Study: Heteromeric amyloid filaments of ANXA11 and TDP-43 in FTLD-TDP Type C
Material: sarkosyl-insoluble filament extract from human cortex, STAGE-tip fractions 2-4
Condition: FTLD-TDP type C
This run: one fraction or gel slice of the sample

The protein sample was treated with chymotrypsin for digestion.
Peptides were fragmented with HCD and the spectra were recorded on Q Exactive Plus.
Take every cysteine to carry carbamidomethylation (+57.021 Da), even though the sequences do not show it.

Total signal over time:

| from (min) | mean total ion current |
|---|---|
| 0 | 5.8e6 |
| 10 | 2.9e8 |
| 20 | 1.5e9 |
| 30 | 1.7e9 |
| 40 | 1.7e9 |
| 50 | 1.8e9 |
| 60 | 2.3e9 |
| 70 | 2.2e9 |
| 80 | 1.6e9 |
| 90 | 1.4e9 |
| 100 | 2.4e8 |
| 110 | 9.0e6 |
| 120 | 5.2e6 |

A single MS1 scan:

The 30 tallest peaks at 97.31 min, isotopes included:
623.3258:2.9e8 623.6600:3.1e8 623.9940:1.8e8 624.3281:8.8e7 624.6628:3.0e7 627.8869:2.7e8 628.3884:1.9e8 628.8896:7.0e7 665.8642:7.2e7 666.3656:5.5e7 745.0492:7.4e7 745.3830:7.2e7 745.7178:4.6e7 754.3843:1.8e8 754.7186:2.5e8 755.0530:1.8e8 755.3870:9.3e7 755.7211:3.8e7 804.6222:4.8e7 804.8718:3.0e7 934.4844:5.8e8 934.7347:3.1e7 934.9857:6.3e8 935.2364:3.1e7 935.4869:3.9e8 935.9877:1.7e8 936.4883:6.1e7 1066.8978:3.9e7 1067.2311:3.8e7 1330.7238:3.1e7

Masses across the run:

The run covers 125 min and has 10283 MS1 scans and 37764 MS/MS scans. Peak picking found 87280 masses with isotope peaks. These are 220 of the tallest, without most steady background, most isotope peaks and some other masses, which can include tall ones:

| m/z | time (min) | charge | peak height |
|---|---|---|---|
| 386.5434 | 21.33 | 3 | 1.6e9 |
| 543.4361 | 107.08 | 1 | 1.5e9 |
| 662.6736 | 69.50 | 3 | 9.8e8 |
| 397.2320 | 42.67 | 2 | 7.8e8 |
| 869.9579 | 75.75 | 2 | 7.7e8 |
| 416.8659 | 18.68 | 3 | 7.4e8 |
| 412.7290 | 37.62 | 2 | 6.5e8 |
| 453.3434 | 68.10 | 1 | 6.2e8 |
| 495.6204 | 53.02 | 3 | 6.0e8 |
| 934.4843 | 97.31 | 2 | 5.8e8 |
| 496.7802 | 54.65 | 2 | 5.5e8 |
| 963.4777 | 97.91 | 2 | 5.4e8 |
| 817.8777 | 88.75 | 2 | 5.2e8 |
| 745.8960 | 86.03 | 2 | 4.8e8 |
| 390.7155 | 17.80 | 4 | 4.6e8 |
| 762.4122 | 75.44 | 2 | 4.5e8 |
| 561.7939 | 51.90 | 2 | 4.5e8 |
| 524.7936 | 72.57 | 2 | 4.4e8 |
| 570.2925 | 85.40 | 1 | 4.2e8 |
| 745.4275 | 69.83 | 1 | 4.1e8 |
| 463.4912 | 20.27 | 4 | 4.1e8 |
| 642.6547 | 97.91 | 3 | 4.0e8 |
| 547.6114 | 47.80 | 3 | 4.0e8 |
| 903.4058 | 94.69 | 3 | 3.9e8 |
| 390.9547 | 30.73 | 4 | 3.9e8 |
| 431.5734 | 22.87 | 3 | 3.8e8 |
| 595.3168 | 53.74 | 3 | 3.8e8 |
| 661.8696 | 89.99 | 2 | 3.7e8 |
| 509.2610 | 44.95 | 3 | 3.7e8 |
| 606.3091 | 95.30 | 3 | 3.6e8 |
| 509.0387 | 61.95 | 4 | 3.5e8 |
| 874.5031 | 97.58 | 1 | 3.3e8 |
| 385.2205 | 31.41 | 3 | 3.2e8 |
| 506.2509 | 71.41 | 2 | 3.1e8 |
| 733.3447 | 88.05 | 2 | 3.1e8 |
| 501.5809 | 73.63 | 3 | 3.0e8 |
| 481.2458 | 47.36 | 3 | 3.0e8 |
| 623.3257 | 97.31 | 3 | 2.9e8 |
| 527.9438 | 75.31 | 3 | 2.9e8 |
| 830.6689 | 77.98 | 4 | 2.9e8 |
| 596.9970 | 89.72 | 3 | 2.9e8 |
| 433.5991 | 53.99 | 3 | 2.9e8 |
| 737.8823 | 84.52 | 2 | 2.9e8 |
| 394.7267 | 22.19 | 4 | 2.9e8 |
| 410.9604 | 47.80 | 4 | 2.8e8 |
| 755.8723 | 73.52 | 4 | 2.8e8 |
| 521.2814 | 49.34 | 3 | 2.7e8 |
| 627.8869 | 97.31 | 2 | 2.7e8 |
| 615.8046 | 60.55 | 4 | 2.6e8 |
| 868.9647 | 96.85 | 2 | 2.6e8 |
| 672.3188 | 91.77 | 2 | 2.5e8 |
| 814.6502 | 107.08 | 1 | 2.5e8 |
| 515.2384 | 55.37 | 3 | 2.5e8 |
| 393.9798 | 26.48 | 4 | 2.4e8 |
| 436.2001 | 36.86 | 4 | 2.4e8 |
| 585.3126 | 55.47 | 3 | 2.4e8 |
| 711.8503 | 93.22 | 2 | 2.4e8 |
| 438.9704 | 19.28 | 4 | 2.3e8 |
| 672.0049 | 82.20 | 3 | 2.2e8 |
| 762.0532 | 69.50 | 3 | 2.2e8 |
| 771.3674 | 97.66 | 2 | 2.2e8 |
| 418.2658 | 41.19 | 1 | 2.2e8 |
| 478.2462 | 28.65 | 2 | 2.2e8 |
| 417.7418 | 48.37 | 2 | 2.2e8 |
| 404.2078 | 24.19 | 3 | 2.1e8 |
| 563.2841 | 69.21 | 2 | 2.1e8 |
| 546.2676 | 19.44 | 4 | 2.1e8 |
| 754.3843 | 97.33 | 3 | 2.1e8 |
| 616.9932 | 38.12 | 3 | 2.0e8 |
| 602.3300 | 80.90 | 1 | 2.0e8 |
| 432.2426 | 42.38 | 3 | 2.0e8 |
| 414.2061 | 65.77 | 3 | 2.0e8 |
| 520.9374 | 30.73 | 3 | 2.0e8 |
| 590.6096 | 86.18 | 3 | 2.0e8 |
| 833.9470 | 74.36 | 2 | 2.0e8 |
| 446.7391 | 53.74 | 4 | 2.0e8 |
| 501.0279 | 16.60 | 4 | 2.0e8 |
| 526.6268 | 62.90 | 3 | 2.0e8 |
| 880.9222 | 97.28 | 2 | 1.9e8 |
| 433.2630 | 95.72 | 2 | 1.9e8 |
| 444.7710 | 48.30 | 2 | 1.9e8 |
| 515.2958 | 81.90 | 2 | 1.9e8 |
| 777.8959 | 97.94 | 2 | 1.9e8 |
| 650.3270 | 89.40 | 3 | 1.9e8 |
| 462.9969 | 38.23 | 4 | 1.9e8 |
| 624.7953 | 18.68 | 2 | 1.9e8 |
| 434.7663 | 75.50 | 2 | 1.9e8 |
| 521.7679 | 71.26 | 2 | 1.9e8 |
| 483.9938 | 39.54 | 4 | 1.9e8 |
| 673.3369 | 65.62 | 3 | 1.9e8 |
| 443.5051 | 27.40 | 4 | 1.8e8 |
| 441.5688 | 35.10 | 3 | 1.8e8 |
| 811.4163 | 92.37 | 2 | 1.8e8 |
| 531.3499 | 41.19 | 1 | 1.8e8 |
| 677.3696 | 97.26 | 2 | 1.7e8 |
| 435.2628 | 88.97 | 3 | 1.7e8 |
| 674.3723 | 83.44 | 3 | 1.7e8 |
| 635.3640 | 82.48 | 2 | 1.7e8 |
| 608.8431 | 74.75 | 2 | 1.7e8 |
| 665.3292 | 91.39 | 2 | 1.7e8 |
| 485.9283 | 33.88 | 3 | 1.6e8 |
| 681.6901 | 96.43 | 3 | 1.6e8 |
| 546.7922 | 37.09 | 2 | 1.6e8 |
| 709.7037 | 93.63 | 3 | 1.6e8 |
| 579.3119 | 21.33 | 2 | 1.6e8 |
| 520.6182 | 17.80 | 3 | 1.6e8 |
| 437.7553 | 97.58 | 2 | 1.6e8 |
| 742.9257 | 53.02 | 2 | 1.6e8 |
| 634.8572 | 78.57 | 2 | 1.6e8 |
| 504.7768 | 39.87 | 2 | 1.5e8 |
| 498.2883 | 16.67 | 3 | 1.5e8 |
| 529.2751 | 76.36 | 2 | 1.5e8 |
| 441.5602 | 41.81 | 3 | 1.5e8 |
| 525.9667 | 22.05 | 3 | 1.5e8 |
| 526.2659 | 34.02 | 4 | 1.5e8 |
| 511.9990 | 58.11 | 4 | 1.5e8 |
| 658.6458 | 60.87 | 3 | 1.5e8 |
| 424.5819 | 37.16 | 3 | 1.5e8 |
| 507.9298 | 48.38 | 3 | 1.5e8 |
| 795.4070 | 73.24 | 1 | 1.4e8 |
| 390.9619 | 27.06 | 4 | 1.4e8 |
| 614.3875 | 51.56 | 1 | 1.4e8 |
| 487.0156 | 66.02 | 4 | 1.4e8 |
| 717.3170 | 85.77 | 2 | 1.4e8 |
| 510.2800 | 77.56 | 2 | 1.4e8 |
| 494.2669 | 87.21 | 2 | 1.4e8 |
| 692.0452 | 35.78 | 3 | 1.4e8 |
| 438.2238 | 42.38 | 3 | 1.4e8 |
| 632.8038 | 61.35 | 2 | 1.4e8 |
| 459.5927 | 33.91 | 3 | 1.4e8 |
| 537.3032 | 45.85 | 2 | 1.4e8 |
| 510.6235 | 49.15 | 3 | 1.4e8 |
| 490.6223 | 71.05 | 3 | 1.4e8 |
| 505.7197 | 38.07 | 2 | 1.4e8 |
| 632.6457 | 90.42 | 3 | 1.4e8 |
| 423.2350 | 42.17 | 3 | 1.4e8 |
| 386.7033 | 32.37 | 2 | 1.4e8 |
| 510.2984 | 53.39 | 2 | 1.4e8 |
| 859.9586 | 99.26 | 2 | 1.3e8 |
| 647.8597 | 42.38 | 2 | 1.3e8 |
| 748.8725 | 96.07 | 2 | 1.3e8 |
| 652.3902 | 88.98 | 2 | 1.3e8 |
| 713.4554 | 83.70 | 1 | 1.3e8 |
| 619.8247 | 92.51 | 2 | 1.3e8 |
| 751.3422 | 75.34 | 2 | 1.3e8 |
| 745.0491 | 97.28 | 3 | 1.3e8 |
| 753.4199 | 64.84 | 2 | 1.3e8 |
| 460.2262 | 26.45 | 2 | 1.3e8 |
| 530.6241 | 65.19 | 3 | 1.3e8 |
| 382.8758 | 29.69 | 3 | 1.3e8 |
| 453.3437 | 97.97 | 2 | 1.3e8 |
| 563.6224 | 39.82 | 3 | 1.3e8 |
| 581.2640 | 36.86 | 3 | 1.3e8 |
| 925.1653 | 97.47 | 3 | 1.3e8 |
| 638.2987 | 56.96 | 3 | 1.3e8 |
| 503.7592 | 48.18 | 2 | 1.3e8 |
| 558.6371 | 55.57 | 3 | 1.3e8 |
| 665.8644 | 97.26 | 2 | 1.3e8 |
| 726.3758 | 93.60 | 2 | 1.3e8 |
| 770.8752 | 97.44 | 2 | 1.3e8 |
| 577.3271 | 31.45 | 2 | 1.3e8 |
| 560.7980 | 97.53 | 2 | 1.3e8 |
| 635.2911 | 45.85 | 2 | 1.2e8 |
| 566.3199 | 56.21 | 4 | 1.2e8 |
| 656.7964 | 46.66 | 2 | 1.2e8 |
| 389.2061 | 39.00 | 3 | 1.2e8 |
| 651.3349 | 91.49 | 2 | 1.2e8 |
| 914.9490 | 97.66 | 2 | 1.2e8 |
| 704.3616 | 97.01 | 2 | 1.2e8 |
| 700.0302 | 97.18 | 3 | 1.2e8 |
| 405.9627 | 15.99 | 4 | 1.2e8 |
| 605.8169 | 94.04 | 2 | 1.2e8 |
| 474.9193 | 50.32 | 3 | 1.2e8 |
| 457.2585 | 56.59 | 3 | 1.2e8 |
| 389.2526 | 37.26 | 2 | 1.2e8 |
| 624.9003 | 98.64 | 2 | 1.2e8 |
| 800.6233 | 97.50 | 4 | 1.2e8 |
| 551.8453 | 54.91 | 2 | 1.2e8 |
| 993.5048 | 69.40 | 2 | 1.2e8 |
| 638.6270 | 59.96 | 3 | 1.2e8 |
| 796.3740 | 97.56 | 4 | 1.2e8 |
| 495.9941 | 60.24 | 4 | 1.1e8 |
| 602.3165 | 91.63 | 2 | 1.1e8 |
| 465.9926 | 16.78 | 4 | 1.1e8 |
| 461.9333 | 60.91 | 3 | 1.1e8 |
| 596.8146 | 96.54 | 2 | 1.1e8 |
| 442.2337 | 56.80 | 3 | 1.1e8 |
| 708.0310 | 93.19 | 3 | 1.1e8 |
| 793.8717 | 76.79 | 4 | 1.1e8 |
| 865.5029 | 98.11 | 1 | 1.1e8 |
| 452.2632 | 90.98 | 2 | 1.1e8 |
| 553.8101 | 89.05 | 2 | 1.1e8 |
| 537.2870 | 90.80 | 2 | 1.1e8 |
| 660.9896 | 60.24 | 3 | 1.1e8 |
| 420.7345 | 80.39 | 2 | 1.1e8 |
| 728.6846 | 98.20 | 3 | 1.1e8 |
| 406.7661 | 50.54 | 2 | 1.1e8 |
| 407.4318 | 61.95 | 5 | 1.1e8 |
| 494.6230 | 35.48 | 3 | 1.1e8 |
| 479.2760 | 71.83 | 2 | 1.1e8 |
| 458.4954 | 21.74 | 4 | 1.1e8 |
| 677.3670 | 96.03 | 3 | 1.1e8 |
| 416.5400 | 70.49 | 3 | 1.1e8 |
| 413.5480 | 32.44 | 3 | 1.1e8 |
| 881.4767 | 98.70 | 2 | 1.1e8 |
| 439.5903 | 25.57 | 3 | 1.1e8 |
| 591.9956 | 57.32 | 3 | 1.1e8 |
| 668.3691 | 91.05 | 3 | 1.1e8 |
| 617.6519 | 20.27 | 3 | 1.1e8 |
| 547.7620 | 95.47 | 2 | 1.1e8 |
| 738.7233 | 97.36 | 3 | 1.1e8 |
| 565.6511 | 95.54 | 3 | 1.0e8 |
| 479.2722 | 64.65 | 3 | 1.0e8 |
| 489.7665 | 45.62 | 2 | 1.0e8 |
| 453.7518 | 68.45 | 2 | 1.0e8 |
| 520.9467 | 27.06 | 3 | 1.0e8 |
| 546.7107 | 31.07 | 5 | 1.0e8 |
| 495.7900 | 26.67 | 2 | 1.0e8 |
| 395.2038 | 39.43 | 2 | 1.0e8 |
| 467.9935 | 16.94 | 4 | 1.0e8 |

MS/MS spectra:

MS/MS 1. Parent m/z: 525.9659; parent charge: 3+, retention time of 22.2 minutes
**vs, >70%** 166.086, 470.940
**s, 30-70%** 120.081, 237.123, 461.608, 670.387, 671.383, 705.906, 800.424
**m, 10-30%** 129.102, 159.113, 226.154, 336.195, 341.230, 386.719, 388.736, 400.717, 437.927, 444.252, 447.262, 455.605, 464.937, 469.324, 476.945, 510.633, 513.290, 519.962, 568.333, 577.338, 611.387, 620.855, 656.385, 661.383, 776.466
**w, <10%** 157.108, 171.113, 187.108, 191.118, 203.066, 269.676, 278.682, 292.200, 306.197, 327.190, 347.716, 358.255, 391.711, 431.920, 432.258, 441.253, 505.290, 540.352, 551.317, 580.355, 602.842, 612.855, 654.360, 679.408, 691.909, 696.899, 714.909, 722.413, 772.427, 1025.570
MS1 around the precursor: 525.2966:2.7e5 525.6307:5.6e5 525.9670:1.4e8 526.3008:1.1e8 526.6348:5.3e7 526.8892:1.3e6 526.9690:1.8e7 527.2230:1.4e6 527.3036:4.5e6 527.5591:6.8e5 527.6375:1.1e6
Candidate sequences: {"RLAKSDEPKKSVAF": "99%"}
Protein: Histone H1.0 (H1-0, P07305)
Fragment ions:
120.081	F immonium
159.113	internal-SV-CO
166.086	y1
171.113	internal-VA
187.108	internal-SV
203.066	internal-SD
226.154	internal-PK
237.123	y2
269.676	b5-H2O 2+
278.682	b5 2+
327.190	b6-H2O 2+
336.195	y3
341.230	b3
388.736	y7 2+
391.711	b7-H2O 2+
400.717	b7 2+
444.252	y8-H2O 2+
469.324	b4
513.290	b9 2+
519.962	precursor-H2O 3+
540.352	internal-PKKSV
551.317	y5
568.333	b10-H2O 2+
577.338	b10 2+
611.387	internal-PKKSVA
620.855	b11 2+
654.360	b6-NH3
661.383	b12-H2O 2+
670.387	b12 2+
671.383	b6
679.408	y6
696.899	b13-H2O 2+
705.906	b13 2+
772.427	a7
776.466	y7
800.424	b7
1025.570	b9

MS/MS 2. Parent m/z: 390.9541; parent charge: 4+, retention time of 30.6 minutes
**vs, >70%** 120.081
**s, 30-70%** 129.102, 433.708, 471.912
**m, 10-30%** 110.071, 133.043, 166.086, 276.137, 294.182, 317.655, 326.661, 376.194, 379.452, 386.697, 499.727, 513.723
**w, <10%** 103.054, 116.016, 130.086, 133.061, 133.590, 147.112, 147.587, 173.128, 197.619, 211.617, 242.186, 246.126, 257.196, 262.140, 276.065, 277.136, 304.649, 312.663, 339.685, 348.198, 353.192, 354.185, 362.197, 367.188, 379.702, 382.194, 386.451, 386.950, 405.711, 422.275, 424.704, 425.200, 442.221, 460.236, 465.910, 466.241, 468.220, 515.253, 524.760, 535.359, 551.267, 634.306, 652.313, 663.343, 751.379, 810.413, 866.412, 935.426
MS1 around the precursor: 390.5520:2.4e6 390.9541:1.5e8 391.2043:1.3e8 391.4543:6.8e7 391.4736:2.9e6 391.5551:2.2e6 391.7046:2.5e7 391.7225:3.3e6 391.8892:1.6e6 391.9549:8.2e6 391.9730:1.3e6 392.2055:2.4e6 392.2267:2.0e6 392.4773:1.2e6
Candidate sequences: {"HRQETVDCLKKF": "99%"}
Protein: Calcium/calmodulin-dependent protein kinase type II subunit alpha (CAMK2A, Q9UQM7) (or a close relative)
Fragment ions:
110.071	H immonium
120.081	F immonium
133.043	C(cam) immonium
147.587	b2 2+
166.086	y1
211.617	b3 2+
242.186	internal-LK
257.196	internal-KK
276.065	internal-DC
276.137	b4 2+
277.136	b2-NH3
294.182	y2
317.655	b5-H2O 2+
326.661	b5 2+
339.685	y5-NH3 2+
348.198	y5 2+
367.188	b6-H2O 2+
376.194	b6 2+
386.451	precursor-H2O 4+
386.697	precursor-NH3 4+
386.950	precursor-NH3 4+ isotope
405.711	y6 2+
422.275	y3
424.704	b7-H2O 2+
433.708	b7 2+
465.910	b11 3+
466.241	b11 3+ isotope
513.723	b8 2+
515.253	internal-RQET
535.359	y4
551.267	b4
634.306	b10 2+
652.313	b5
751.379	b6
810.413	y6
866.412	b7

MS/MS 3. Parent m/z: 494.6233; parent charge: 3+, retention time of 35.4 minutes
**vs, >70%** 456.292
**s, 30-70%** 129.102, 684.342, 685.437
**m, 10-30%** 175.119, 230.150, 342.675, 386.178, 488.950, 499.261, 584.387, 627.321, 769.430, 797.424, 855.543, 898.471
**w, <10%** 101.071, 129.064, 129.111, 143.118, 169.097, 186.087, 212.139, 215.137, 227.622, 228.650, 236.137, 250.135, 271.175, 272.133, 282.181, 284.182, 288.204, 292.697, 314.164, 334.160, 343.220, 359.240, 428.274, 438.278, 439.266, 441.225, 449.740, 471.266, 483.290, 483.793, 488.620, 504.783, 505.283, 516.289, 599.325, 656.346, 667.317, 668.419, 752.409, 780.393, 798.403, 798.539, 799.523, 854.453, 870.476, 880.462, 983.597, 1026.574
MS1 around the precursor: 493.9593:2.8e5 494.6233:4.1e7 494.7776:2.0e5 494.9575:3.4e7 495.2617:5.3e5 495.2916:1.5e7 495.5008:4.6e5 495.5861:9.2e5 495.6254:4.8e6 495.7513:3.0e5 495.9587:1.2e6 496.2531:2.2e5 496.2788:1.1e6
Candidate sequences: {"RDNIQGITKPAIR": "99%"}
Protein: Histone H4 (H4C1, P62805)
Fragment ions:
101.071	Q immonium
129.111	a1
169.097	internal-PA
175.119	y1
186.087	internal-QG
212.139	internal-TK-H2O
215.137	internal-IT
228.650	y4 2+
230.150	internal-TK
250.135	b4 2+
271.175	y2-NH3
272.133	b2
282.181	internal-PAI
284.182	y5-NH3 2+
288.204	y2
292.697	y5 2+
314.164	b5 2+
334.160	b6-NH3 2+
342.675	b6 2+
343.220	y6 2+
359.240	y3
386.178	b3
428.274	y8 2+
439.266	y4-NH3
441.225	b8-NH3 2+
449.740	b8 2+
456.292	y4
471.266	a4
483.793	y9-NH3 2+
488.620	precursor-H2O 3+
488.950	precursor-NH3 3+
499.261	b4
504.783	b9-H2O 2+
505.283	b9-H2O 2+ isotope
584.387	y5
599.325	a5
627.321	b5
656.346	a6
667.317	b6-NH3
684.342	b6
685.437	y6
769.430	a7
780.393	b7-NH3
797.424	b7
855.543	y8
870.476	a8
880.462	b8-H2O
898.471	b8
983.597	y9
1026.574	b9

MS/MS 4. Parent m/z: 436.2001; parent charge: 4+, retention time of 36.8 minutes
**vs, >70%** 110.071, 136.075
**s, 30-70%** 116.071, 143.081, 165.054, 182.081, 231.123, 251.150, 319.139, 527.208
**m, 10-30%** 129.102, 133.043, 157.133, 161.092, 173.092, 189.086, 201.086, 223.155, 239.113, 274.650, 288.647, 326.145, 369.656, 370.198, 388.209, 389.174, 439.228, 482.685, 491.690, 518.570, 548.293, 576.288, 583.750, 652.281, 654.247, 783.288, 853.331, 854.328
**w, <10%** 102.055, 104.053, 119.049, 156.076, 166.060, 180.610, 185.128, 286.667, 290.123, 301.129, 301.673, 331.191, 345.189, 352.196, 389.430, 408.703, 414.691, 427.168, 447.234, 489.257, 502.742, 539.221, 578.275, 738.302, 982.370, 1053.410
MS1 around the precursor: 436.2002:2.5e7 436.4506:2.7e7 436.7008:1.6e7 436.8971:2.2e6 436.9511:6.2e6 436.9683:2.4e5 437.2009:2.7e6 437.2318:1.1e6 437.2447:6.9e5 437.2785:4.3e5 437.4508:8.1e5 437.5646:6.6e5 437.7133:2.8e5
Candidate sequences: {"STHLHLAEDCMKHY": "99%"}
Protein: Syntaxin-binding protein 1 (STXBP1, P61764)
Fragment ions:
102.055	E immonium
104.053	M immonium
110.071	H immonium
133.043	C(cam) immonium
136.075	Y immonium
157.133	internal-LA-CO
161.092	a2
173.092	internal-AE-CO
182.081	y1
185.128	internal-LA
189.086	b2
201.086	internal-AE
223.155	internal-HL-CO
239.113	internal-TH
251.150	internal-HL
288.647	b5 2+
301.129	y2-H2O
319.139	y2
326.145	b3
345.189	b6 2+
352.196	internal-THL
369.656	y5 2+
388.209	internal-HLH
427.168	y6 2+
439.228	b4
447.234	y3
482.685	y7-H2O 2+
489.257	internal-THLH
491.690	y7 2+
502.742	b9 2+
518.570	y12 3+
527.208	y8 2+
548.293	a5
576.288	b5
578.275	y4
583.750	y9 2+
652.281	y10 2+
738.302	y5
853.331	y6
982.370	y7
1053.410	y8

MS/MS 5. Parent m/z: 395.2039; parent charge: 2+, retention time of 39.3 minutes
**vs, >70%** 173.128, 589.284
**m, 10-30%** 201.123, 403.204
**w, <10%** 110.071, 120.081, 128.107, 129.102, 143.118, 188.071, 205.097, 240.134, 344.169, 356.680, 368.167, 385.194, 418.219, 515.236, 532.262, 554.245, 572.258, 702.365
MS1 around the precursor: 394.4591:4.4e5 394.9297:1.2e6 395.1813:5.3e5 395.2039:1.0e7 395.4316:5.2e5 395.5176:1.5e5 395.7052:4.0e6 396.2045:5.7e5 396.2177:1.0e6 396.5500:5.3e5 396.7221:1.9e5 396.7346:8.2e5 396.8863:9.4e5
Candidate sequences: {"SLGNGRW": "99%"}
Protein: 2',3'-cyclic-nucleotide 3'-phosphodiesterase (CNP, P09543)
Fragment ions:
173.128	a2
201.123	b2
205.097	y1
240.134	b3-H2O
344.169	y2-NH3
385.194	internal-GNGR
418.219	y3
515.236	y4-NH3
532.262	y4
572.258	y5-NH3
589.284	y5
702.365	y6

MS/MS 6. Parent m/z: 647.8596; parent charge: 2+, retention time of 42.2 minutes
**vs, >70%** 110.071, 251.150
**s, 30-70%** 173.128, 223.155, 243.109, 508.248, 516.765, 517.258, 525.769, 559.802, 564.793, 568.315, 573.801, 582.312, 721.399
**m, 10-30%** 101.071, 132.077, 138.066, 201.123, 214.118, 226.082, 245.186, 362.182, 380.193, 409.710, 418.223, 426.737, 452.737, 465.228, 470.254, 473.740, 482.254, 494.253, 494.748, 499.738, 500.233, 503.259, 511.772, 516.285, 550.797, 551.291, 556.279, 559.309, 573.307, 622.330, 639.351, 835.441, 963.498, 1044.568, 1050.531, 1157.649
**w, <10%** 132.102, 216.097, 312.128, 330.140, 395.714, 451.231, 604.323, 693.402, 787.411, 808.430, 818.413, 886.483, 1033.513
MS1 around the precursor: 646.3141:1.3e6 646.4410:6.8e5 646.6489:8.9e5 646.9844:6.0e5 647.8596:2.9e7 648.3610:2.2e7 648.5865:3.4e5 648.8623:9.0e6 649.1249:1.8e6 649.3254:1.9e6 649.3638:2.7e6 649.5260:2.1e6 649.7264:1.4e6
Candidate sequences: {"HLEKNVNQSLL": "99%"}
Protein: Ferritin heavy chain (FTH1, P02794) (or a close relative)
Fragment ions:
101.071	Q immonium
110.071	H immonium
132.102	y1
173.128	internal-SL-CO
201.123	internal-SL
214.118	internal-NV
216.097	internal-QS
223.155	a2
243.109	internal-NQ
245.186	y2
251.150	b2
312.128	internal-NQS-H2O
330.140	internal-NQS
362.182	b3-H2O
380.193	b3
409.710	b7-NH3 2+
418.223	b7 2+
473.740	b8-NH3 2+
482.254	b8 2+
516.765	b9-H2O 2+
517.258	b9-NH3 2+
525.769	b9 2+
573.307	b10-H2O 2+
573.801	b10-NH3 2+
582.312	b10 2+
604.323	b5-H2O
622.330	b5
639.351	precursor-NH3 2+
693.402	a6
721.399	b6
818.413	b7-NH3
835.441	b7
963.498	b8
1033.513	b9-NH3
1044.568	y9
1050.531	b9
1157.649	y10

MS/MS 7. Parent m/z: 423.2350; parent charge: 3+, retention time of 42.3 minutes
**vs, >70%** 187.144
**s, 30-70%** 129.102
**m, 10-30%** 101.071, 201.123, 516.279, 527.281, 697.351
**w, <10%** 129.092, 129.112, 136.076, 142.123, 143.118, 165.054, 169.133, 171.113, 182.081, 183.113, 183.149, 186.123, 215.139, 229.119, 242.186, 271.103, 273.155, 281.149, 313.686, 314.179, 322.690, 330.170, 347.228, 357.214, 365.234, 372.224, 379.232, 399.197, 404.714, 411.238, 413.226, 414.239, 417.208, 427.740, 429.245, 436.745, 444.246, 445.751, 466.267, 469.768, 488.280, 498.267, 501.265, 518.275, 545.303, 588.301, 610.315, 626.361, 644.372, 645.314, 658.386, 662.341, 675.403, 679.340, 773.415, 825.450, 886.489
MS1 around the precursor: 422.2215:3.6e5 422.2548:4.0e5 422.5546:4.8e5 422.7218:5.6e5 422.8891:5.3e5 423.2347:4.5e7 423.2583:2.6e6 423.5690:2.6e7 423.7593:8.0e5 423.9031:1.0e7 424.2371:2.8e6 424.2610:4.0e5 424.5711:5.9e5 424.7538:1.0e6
Candidate sequences: {"TIDLKSGSGKVY": "99%"}
Protein: Peroxisomal multifunctional enzyme type 2 (HSD17B4, P51659)
Fragment ions:
136.076	Y immonium
182.081	y1
186.123	internal-GK
187.144	a2
201.123	internal-ID-CO
215.139	b2
229.119	internal-ID
242.186	internal-LK
273.155	internal-KSG
281.149	y2
330.170	b3
357.214	internal-DLK
372.224	internal-SGKV
404.714	y8-NH3 2+
413.226	y8 2+
444.246	internal-DLKS
466.267	y4
469.768	y9 2+
518.275	y10-H2O 2+
527.281	y10 2+
610.315	y6
679.340	y7-H2O
697.351	y7
825.450	y8

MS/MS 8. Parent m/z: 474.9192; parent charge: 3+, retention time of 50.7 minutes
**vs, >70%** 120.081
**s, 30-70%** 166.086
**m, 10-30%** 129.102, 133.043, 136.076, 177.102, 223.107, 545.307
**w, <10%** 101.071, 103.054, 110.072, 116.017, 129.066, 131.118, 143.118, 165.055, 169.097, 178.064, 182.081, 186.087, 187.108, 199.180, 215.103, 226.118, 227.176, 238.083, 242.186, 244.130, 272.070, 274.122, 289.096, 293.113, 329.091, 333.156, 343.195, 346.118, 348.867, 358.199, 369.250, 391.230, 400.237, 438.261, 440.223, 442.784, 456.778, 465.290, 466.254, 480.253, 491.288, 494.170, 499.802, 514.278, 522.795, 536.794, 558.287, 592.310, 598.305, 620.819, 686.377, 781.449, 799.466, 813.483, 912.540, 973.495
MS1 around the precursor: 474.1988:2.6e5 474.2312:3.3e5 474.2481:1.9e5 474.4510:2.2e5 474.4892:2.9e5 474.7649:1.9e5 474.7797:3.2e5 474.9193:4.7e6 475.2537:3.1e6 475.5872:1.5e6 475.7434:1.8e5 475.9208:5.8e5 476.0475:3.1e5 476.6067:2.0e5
Candidate sequences: {"VDKNTKIICQGF": "99%"}
Protein: Succinate--CoA ligase [ADP/GDP-forming] subunit alpha, mitochondrial (SUCLG1, P53597)
Fragment ions:
101.071	Q immonium
120.081	F immonium
133.043	C(cam) immonium
166.086	y1
186.087	internal-QG
187.108	a2
199.180	internal-II-CO
215.103	b2
223.107	y2
227.176	internal-II
242.186	internal-KI
244.130	internal-DK
274.122	internal-IC
289.096	internal-CQ
333.156	y3-H2O
343.195	b3
346.118	internal-CQG
391.230	b7-H2O 2+
400.237	b7 2+
456.778	b8 2+
494.170	y4-NH3
536.794	b9 2+
558.287	b5
592.310	b10-NH3 2+
620.819	b11-NH3 2+
686.377	b6
781.449	b7-H2O
799.466	b7

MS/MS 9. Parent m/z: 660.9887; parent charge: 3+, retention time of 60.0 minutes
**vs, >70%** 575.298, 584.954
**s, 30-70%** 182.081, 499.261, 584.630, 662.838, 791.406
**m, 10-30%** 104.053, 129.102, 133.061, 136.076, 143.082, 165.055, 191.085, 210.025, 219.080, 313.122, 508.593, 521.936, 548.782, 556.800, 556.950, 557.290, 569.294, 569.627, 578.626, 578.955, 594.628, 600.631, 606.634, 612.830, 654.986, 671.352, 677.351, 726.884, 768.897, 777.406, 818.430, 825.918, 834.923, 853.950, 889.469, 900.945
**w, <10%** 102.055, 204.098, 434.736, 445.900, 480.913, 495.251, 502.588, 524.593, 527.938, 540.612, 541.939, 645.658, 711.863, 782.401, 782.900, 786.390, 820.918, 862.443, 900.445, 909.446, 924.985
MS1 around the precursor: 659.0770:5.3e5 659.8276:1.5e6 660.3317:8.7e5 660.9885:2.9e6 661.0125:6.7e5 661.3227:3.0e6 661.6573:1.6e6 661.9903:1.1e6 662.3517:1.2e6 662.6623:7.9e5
Candidate sequences: {"LDERTPRLMPDKESMY": "90%"}
Protein: Ganglioside-induced differentiation-associated protein 1 (GDAP1, Q8TB36)
Fragment ions:
102.055	E immonium
104.053	M immonium
136.076	Y immonium
182.081	y1
313.122	y2
434.736	b7 2+
541.939	y13 3+
556.800	b9 2+
584.954	y14 3+
654.986	precursor-H2O 3+
662.838	b11 2+
726.884	b12 2+
782.401	b13-H2O 2+
782.900	b13-NH3 2+
791.406	b13 2+
825.918	b14-H2O 2+
834.923	b14 2+
900.445	b15 2+
900.945	b15 2+ isotope

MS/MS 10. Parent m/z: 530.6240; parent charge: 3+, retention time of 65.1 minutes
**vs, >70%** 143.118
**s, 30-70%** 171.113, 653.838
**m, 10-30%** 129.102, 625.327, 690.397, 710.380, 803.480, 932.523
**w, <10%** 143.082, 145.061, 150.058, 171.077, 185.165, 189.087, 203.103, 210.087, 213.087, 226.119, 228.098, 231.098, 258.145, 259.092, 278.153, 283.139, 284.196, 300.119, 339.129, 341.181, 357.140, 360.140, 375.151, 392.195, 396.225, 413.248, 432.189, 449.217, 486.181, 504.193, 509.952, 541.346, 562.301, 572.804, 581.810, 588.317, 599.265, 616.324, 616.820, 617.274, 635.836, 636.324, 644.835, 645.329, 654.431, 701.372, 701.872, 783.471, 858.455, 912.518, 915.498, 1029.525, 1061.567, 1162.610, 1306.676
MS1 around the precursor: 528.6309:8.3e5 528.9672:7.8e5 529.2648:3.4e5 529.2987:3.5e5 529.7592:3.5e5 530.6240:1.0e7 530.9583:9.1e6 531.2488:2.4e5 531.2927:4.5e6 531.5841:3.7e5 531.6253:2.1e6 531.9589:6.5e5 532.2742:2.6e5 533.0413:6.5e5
Candidate sequences: {"AVIGSTEELKIGNKM": "99%"}
Protein: Septin-6 (SEPTIN6, Q14141)
Fragment ions:
143.118	a2
145.061	internal-GS
150.058	y1
171.077	internal-ST-H2O
171.113	b2
189.087	internal-ST
203.103	internal-TE-CO
213.087	internal-TE-H2O
231.098	internal-TE
258.145	internal-IGS
259.092	internal-EE
278.153	y2
284.196	b3
360.140	internal-TEE
375.151	internal-GSTE
392.195	y3
413.248	internal-KIGN
432.189	y4-NH3
449.217	y4
562.301	y5
572.804	y10-H2O 2+
581.810	y10 2+
616.324	y11-H2O 2+
616.820	y11-H2O 2+ isotope
625.327	y11 2+
644.835	y12-H2O 2+
645.329	y12-NH3 2+
653.838	y12 2+
690.397	y6
701.372	y13-H2O 2+
701.872	y13-NH3 2+
710.380	y13 2+
803.480	y7
915.498	y8-NH3
932.523	y8
1061.567	y9
1162.610	y10
1306.676	y12

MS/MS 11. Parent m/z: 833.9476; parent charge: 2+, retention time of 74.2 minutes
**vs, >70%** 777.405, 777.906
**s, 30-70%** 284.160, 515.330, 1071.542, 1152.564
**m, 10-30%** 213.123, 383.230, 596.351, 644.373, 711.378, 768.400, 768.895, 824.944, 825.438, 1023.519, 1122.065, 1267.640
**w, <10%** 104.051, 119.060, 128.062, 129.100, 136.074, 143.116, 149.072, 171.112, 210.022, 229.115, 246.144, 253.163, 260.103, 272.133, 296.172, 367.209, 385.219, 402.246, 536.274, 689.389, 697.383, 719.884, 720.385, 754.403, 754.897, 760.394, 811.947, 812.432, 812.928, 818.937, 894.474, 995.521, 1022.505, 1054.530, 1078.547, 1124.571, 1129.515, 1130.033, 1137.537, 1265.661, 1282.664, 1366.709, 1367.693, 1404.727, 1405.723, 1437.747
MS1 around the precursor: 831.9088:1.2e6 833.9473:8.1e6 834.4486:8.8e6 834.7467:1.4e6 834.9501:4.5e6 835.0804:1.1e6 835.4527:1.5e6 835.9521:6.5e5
Candidate sequences: {"[Acetyl]-AVAVGRPSNEELRNL": "99%"}
Protein: Septin-11 (SEPTIN11, Q9NVA2)
Fragment ions:
171.112	internal-VA
213.123	b2
229.115	y2-NH3
246.144	y2
284.160	b3
383.230	b4
385.219	y3-NH3
402.246	y3
515.330	y4
536.274	y9 2+
596.351	b6
644.373	y5
711.378	b13 2+
768.400	b14 2+
824.944	precursor-H2O 2+
825.438	precursor-NH3 2+
894.474	b9
995.521	a10
1023.519	b10
1071.542	y9
1124.571	a11
1152.564	b11
1267.640	y11-NH3
1366.709	y12-NH3
1404.727	b13-NH3
1405.723	b13-NH3 isotope
1437.747	y13-NH3

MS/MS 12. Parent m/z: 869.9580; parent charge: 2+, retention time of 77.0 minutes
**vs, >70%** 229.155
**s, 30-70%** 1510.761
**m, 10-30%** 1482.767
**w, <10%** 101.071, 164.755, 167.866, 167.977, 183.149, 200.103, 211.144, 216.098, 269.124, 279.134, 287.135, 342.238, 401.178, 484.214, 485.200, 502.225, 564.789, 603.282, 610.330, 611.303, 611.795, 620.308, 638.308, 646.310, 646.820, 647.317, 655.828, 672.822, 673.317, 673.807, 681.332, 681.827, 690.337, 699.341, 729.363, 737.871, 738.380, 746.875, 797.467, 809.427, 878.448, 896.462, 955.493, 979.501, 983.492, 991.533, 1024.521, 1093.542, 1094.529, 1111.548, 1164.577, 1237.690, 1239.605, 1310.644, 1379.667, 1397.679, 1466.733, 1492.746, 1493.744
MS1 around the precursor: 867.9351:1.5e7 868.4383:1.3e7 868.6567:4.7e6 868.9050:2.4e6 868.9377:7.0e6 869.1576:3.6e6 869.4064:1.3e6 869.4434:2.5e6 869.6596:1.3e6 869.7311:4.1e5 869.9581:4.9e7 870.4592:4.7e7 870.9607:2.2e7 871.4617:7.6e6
Candidate sequences: {"TNANTPDRLQQASLPL": "99%"}
Protein: Chymotrypsinogen A (P00766, Bos taurus), a common contaminant
Fragment ions:
101.071	Q immonium
200.103	internal-QA
211.144	y2-H2O
216.098	b2
229.155	y2
269.124	b3-H2O
287.135	b3
342.238	y3
401.178	b4
484.214	b5-H2O
485.200	b5-NH3
502.225	b5
610.330	internal-PDRLQ
611.303	b11-H2O 2+
611.795	b11-NH3 2+
620.308	b11 2+
646.820	b12-H2O 2+
647.317	b12-NH3 2+
655.828	b12 2+
690.337	b13-H2O 2+
699.341	b13 2+
746.875	b14-H2O 2+
955.493	a9
983.492	b9
1093.542	b10-H2O
1094.529	b10-NH3
1111.548	b10
1237.690	y11
1239.605	b11
1310.644	b12
1379.667	b13-H2O
1397.679	b13
1482.767	a14
1492.746	b14-H2O
1493.744	b14-NH3
1510.761	b14

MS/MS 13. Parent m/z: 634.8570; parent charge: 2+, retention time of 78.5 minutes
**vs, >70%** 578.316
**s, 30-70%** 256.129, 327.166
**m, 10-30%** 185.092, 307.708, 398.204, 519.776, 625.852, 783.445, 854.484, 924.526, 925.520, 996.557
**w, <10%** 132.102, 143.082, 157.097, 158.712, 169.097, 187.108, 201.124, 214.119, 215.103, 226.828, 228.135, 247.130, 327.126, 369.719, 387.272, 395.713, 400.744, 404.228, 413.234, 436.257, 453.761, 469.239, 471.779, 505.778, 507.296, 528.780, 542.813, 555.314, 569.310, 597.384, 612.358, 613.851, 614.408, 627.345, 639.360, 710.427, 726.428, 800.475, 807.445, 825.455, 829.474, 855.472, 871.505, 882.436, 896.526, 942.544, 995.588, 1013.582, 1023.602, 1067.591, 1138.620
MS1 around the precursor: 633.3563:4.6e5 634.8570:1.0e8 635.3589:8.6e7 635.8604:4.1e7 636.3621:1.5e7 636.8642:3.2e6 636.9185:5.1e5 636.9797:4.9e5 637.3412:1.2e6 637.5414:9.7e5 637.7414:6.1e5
Candidate sequences: {"[Acetyl]-AAAAAAGEARRVL": "99%"}
Protein: Dihydropteridine reductase (QDPR, P09417)
Fragment ions:
132.102	y1
143.082	internal-AA
157.097	a2
185.092	b2
214.119	internal-AAA
228.135	a3
256.129	b3
327.166	b4
387.272	y3
398.204	b5
400.744	y7 2+
436.257	y8 2+
469.239	b6
471.779	y9 2+
507.296	y10 2+
519.776	b11 2+
542.813	y11 2+
569.310	b12 2+
597.384	y5-NH3
614.408	y5
625.852	precursor-H2O 2+
726.428	y6-NH3
783.445	y7-NH3
800.475	y7
854.484	y8-NH3
871.505	y8
882.436	b10
924.526	y9-H2O
925.520	y9-NH3
942.544	y9
995.588	y10-H2O
996.557	y10-NH3
1013.582	y10
1067.591	y11-NH3
1138.620	y12-NH3

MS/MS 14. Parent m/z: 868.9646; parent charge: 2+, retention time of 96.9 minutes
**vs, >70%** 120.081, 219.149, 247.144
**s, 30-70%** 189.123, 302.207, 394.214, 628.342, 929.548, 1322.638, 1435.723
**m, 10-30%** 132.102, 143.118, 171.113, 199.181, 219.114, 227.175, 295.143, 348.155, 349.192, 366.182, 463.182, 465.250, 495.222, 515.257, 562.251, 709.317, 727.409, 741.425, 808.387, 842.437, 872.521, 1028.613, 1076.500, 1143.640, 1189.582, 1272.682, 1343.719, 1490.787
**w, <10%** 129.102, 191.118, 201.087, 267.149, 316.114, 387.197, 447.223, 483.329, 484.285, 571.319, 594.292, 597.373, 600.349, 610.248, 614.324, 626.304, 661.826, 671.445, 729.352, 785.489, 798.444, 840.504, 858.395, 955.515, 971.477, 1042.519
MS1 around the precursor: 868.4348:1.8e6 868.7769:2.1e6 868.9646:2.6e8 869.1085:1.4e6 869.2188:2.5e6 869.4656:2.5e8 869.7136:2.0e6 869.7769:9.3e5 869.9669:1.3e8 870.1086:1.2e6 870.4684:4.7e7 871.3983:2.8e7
Candidate sequences: {"VFFAEDVGSNKGAIIGL": "99%"}
Protein: Amyloid-beta precursor protein (APP, P05067)
Fragment ions:
120.081	F immonium
132.102	y1
171.113	y2-H2O
189.123	y2
191.118	internal-FA-CO
199.181	internal-II-CO
201.087	internal-AE
219.114	internal-FA
219.149	a2
227.175	internal-II
247.144	b2
267.149	internal-FF-CO
295.143	internal-FF
302.207	y3
316.114	internal-AED
348.155	internal-FAE
366.182	internal-FFA
387.197	internal-GSNK
394.214	b3
463.182	internal-FAED
465.250	b4
495.222	internal-FFAE
594.292	b5
626.304	b12 2+
661.826	b13 2+
671.445	y7
709.317	b6
785.489	y8
808.387	b7
872.521	y9
929.548	y10
1028.613	y11
1143.640	y12
1272.682	y13
1322.638	b13
1343.719	y14
1435.723	b14
1490.787	y15

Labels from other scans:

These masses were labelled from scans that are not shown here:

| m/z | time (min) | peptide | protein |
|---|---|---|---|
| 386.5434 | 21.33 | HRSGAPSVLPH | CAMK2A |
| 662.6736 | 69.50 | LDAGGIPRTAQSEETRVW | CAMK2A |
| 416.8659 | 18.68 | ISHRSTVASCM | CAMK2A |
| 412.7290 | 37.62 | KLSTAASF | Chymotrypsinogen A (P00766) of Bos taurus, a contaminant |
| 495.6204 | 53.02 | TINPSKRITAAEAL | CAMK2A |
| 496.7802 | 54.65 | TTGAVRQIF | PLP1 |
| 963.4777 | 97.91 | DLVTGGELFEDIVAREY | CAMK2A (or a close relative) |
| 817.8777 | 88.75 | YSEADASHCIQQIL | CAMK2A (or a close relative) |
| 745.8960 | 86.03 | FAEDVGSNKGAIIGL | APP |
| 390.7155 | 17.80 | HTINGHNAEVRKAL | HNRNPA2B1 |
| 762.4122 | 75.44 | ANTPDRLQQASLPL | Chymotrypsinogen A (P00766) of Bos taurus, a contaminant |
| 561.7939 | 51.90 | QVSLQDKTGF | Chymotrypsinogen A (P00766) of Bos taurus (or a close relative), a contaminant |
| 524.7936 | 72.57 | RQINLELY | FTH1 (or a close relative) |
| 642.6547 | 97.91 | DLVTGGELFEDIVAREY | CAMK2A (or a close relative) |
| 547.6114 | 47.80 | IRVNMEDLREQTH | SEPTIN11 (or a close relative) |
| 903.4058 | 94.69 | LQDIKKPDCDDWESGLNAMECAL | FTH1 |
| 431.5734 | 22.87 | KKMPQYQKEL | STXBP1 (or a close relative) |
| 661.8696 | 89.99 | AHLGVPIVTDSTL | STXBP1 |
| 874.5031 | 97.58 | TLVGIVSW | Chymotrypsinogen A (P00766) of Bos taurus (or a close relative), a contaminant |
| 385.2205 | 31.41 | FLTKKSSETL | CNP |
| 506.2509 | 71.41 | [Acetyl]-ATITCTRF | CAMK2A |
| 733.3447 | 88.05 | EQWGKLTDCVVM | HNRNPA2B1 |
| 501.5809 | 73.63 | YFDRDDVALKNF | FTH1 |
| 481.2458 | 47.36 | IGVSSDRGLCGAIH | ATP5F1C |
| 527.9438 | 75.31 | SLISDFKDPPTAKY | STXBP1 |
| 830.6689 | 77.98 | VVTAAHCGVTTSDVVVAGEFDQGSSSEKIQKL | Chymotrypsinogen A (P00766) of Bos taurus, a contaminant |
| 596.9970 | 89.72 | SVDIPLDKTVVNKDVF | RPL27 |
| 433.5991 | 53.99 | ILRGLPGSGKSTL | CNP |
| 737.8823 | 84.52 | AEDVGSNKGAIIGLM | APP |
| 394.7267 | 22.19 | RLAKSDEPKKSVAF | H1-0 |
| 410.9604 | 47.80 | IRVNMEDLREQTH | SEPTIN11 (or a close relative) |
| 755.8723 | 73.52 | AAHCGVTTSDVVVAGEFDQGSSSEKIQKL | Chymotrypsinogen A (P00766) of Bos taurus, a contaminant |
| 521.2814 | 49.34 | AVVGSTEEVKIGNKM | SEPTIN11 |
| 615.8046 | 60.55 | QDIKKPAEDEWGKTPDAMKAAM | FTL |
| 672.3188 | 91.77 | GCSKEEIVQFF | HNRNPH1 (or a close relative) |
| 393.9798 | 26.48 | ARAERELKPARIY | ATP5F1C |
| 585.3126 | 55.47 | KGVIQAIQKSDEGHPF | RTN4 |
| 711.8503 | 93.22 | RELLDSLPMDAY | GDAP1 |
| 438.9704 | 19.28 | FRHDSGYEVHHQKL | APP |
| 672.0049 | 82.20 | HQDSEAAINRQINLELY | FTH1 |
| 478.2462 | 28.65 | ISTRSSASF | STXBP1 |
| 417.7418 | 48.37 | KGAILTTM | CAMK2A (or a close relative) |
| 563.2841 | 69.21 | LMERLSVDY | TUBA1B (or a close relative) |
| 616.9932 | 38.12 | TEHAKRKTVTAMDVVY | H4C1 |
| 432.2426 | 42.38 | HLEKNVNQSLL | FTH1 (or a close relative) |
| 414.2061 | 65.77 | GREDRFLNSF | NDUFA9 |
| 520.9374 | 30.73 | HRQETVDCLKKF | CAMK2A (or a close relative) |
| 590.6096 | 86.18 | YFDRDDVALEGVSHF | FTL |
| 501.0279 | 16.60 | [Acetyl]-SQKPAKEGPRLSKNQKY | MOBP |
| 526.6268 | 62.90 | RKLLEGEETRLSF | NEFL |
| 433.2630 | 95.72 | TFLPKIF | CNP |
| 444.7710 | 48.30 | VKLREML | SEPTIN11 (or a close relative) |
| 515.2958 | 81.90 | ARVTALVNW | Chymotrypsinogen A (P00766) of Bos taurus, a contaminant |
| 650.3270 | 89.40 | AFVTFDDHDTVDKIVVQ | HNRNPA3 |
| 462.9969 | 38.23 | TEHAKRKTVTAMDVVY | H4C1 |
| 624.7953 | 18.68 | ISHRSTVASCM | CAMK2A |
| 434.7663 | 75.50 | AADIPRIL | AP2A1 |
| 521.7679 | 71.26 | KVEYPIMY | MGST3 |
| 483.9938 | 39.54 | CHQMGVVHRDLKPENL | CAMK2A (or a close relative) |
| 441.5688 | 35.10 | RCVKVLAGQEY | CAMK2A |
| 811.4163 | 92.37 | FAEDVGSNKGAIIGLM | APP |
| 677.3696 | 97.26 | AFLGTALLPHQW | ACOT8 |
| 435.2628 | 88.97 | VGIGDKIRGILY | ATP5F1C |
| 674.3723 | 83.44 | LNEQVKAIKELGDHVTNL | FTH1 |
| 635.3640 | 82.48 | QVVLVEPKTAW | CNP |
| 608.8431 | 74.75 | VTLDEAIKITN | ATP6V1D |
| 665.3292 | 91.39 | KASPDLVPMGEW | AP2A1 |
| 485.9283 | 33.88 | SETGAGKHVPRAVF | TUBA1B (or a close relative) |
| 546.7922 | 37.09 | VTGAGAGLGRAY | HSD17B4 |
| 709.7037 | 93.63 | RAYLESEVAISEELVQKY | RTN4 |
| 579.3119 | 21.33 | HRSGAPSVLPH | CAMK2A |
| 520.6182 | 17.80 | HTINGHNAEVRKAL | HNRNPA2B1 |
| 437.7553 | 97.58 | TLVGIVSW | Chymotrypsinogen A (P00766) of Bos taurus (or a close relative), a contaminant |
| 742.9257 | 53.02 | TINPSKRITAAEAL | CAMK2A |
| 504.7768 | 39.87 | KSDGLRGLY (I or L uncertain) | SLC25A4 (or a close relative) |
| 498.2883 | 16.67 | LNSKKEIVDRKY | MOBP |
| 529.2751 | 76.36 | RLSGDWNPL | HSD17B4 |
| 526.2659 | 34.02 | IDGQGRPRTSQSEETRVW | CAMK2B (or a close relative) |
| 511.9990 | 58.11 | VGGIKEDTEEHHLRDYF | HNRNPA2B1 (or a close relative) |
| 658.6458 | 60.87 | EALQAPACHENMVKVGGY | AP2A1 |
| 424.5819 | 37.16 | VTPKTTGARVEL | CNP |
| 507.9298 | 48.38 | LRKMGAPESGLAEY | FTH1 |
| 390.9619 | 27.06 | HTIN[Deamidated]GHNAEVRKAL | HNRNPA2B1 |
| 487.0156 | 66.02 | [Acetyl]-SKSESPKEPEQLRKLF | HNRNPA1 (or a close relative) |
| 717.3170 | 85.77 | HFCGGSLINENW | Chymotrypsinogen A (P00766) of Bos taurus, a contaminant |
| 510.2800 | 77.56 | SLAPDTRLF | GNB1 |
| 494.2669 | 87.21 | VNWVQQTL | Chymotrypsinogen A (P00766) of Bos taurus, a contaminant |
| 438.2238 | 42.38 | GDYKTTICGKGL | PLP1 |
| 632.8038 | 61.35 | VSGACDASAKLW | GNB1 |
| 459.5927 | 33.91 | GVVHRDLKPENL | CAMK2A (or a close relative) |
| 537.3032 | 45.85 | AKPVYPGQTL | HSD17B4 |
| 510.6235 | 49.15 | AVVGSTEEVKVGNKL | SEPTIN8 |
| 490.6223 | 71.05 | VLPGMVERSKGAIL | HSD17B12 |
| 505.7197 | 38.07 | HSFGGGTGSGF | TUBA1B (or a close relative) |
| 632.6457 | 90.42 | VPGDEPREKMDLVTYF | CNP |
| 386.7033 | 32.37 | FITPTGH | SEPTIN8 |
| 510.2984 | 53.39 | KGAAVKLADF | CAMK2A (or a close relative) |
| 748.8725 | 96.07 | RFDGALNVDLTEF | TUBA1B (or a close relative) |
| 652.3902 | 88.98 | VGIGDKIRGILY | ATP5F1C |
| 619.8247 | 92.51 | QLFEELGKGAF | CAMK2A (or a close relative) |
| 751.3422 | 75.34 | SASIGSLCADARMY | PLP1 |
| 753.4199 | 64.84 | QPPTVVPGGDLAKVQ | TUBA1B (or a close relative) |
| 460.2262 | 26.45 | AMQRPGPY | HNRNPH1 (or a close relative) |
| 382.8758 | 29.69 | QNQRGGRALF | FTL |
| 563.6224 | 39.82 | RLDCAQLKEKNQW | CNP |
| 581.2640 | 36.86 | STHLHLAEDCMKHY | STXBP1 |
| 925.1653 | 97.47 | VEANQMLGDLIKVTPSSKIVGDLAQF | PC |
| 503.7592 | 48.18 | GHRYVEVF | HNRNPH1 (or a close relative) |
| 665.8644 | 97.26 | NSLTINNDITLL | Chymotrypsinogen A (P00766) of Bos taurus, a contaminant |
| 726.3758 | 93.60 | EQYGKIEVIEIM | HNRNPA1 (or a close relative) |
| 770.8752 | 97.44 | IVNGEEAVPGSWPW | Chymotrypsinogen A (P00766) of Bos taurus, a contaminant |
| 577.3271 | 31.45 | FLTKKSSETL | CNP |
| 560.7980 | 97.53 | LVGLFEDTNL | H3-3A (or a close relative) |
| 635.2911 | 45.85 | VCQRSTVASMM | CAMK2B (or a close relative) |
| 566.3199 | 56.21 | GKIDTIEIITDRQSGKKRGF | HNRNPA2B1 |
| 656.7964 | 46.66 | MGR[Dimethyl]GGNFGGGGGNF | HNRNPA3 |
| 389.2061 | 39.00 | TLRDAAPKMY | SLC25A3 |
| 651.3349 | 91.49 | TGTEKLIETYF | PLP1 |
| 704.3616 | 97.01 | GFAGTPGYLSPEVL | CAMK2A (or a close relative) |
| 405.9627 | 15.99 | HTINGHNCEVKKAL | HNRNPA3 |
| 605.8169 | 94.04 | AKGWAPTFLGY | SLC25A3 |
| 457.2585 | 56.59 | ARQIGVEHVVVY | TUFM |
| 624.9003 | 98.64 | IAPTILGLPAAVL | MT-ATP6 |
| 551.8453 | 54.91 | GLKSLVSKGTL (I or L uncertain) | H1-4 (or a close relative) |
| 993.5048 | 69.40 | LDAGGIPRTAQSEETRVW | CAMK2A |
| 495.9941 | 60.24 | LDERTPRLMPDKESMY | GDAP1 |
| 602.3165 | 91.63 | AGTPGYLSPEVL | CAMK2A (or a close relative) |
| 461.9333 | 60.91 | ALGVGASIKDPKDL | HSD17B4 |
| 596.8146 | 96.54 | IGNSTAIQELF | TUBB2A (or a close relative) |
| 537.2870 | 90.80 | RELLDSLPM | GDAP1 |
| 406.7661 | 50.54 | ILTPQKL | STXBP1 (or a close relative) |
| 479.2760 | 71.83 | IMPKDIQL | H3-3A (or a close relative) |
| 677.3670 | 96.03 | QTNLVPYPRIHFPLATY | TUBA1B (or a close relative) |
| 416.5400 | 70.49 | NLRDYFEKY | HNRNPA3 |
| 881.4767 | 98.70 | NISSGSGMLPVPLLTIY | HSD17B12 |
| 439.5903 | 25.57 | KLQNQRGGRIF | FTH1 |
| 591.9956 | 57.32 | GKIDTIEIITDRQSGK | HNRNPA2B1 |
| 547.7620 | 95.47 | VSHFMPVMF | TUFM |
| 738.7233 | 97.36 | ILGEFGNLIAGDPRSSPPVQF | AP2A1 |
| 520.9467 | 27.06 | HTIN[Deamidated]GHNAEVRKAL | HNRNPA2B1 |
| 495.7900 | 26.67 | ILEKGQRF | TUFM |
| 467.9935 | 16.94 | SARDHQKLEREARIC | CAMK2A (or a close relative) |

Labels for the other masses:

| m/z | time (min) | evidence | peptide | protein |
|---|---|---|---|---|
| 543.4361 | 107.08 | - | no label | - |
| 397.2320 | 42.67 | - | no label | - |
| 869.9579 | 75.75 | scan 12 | TNANTPDRLQQASLPL | Chymotrypsinogen A (P00766) of Bos taurus, a contaminant |
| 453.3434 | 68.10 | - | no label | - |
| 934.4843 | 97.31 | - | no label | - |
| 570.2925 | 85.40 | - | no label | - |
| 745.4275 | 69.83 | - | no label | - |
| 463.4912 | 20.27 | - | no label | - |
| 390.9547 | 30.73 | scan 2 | HRQETVDCLKKF | CAMK2A (or a close relative) |
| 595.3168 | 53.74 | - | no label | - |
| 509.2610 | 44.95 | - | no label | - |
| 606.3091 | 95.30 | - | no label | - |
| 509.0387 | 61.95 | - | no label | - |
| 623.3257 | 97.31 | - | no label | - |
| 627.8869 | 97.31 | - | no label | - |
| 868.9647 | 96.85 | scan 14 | VFFAEDVGSNKGAIIGL | APP |
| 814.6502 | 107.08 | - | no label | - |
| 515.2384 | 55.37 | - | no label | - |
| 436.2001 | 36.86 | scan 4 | STHLHLAEDCMKHY | STXBP1 |
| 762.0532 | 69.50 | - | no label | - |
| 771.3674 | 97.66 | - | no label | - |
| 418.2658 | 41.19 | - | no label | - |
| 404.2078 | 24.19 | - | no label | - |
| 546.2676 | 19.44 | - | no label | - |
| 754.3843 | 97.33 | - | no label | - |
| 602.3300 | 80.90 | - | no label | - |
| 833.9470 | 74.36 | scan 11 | [Acetyl]-AVAVGRPSNEELRNL | SEPTIN11 |
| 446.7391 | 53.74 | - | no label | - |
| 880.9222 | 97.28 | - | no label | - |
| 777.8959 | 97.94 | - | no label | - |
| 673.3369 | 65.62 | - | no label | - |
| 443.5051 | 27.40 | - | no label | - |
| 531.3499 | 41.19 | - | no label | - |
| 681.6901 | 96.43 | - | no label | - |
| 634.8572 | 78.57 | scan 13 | [Acetyl]-AAAAAAGEARRVL | QDPR |
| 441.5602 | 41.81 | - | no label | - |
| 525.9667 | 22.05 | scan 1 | RLAKSDEPKKSVAF | H1-0 |
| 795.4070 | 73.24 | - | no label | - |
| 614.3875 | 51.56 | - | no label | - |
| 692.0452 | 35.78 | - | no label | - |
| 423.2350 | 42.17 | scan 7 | TIDLKSGSGKVY | HSD17B4 |
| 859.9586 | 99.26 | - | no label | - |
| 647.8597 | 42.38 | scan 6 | HLEKNVNQSLL | FTH1 (or a close relative) |
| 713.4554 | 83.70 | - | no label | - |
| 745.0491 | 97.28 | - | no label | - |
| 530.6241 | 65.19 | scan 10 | AVIGSTEELKIGNKM | SEPTIN6 |
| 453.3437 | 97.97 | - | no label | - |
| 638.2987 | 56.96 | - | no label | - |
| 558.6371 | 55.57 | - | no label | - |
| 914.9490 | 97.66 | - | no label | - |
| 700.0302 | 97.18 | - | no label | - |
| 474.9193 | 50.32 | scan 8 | VDKNTKIICQGF | SUCLG1 |
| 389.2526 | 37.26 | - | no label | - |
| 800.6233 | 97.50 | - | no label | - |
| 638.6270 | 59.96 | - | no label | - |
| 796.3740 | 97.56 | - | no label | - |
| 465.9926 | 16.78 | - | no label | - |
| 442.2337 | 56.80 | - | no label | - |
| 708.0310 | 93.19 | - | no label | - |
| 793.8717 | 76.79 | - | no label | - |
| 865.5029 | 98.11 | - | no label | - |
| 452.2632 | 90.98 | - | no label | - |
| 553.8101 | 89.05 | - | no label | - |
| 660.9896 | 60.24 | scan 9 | LDERTPRLMPDKESMY | GDAP1 |
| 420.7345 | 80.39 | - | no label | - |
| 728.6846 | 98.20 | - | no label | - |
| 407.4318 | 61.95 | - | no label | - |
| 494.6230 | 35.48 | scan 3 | RDNIQGITKPAIR | H4C1 |
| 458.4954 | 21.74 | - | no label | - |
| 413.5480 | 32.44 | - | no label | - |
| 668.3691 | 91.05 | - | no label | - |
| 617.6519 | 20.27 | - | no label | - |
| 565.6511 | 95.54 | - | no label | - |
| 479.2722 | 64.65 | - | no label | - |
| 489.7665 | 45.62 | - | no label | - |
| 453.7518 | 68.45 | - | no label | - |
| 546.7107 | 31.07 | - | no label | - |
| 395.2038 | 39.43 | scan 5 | SLGNGRW | CNP |

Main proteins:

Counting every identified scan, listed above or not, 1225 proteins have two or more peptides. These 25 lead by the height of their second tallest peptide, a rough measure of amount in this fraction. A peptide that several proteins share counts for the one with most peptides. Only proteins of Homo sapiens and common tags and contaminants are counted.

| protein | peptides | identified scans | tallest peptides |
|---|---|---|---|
| Calcium/calmodulin-dependent protein kinase type II subunit alpha (CAMK2A, Q9UQM7) | 108 | 386 | 1.6e9 9.8e8 7.4e8 |
| Chymotrypsinogen A (P00766, Bos taurus), a common contaminant | 61 | 195 | 7.7e8 6.5e8 4.5e8 |
| Ferritin heavy chain (FTH1, P02794) | 34 | 112 | 4.4e8 3.9e8 3.0e8 |
| Syntaxin-binding protein 1 (STXBP1, P61764) | 86 | 212 | 3.8e8 3.7e8 2.9e8 |
| Heterogeneous nuclear ribonucleoproteins A2/B1 (HNRNPA2B1, P22626) | 48 | 167 | 4.6e8 3.1e8 1.5e8 |
| Amyloid-beta precursor protein (APP, P05067) | 20 | 96 | 4.8e8 2.9e8 2.6e8 |
| Septin-11 (SEPTIN11, Q9NVA2) | 63 | 166 | 4.0e8 2.7e8 2.0e8 |
| ATP synthase F(1) complex subunit gamma, mitochondrial (ATP5F1C, P36542) | 27 | 62 | 3.0e8 2.4e8 1.7e8 |
| Ferritin light chain (FTL, P02792) | 21 | 51 | 2.6e8 2.0e8 1.3e8 |
| 2',3'-cyclic-nucleotide 3'-phosphodiesterase (CNP, P09543) | 78 | 206 | 2.9e8 1.9e8 1.7e8 |
| AP-2 complex subunit alpha-1 (AP2A1, O95782) | 88 | 125 | 1.9e8 1.7e8 1.5e8 |
| Tubulin alpha-1B chain (TUBA1B, P68363) (or a close relative) | 53 | 82 | 2.1e8 1.6e8 1.4e8 |
| Reticulon-4 (RTN4, Q9NQC3) | 23 | 67 | 2.4e8 1.6e8 9.1e7 |
| Calcium/calmodulin-dependent protein kinase type II subunit beta (CAMK2B, Q13554) | 46 | 90 | 3.5e8 1.5e8 1.2e8 |
| Peroxisomal multifunctional enzyme type 2 (HSD17B4, P51659) | 55 | 78 | 1.6e8 1.5e8 1.5e8 |
| Myelin-associated oligodendrocyte basic protein (MOBP, Q13875) | 9 | 22 | 2.0e8 1.5e8 3.2e7 |
| Myelin proteolipid protein (PLP1, P60201) | 42 | 67 | 5.5e8 1.4e8 1.3e8 |
| Septin-8 (SEPTIN8, Q92599) | 31 | 65 | 1.4e8 1.4e8 6.9e7 |
| Guanine nucleotide-binding protein G(I)/G(S)/G(T) subunit beta-1 (GNB1, P62873) | 32 | 57 | 1.4e8 1.4e8 6.7e7 |
| Heterogeneous nuclear ribonucleoprotein A1 (HNRNPA1, P09651) (or a close relative) | 30 | 58 | 1.4e8 1.3e8 6.6e7 |
| Heterogeneous nuclear ribonucleoprotein H (HNRNPH1, P31943) | 37 | 57 | 2.5e8 1.3e8 1.3e8 |
| Heterogeneous nuclear ribonucleoprotein A3 (HNRNPA3, P51991) | 34 | 77 | 1.9e8 1.2e8 1.2e8 |
| Solute carrier family 25 member 3 (SLC25A3, Q00325) | 39 | 72 | 1.2e8 1.2e8 9.4e7 |
| Histone H1.4 (H1-4, P10412) (or a close relative) | 16 | 35 | 2.2e8 1.2e8 9.8e7 |
| Glyceraldehyde-3-phosphate dehydrogenase (GAPDH, P04406) | 41 | 97 | 2.5e8 1.1e8 9.2e7 |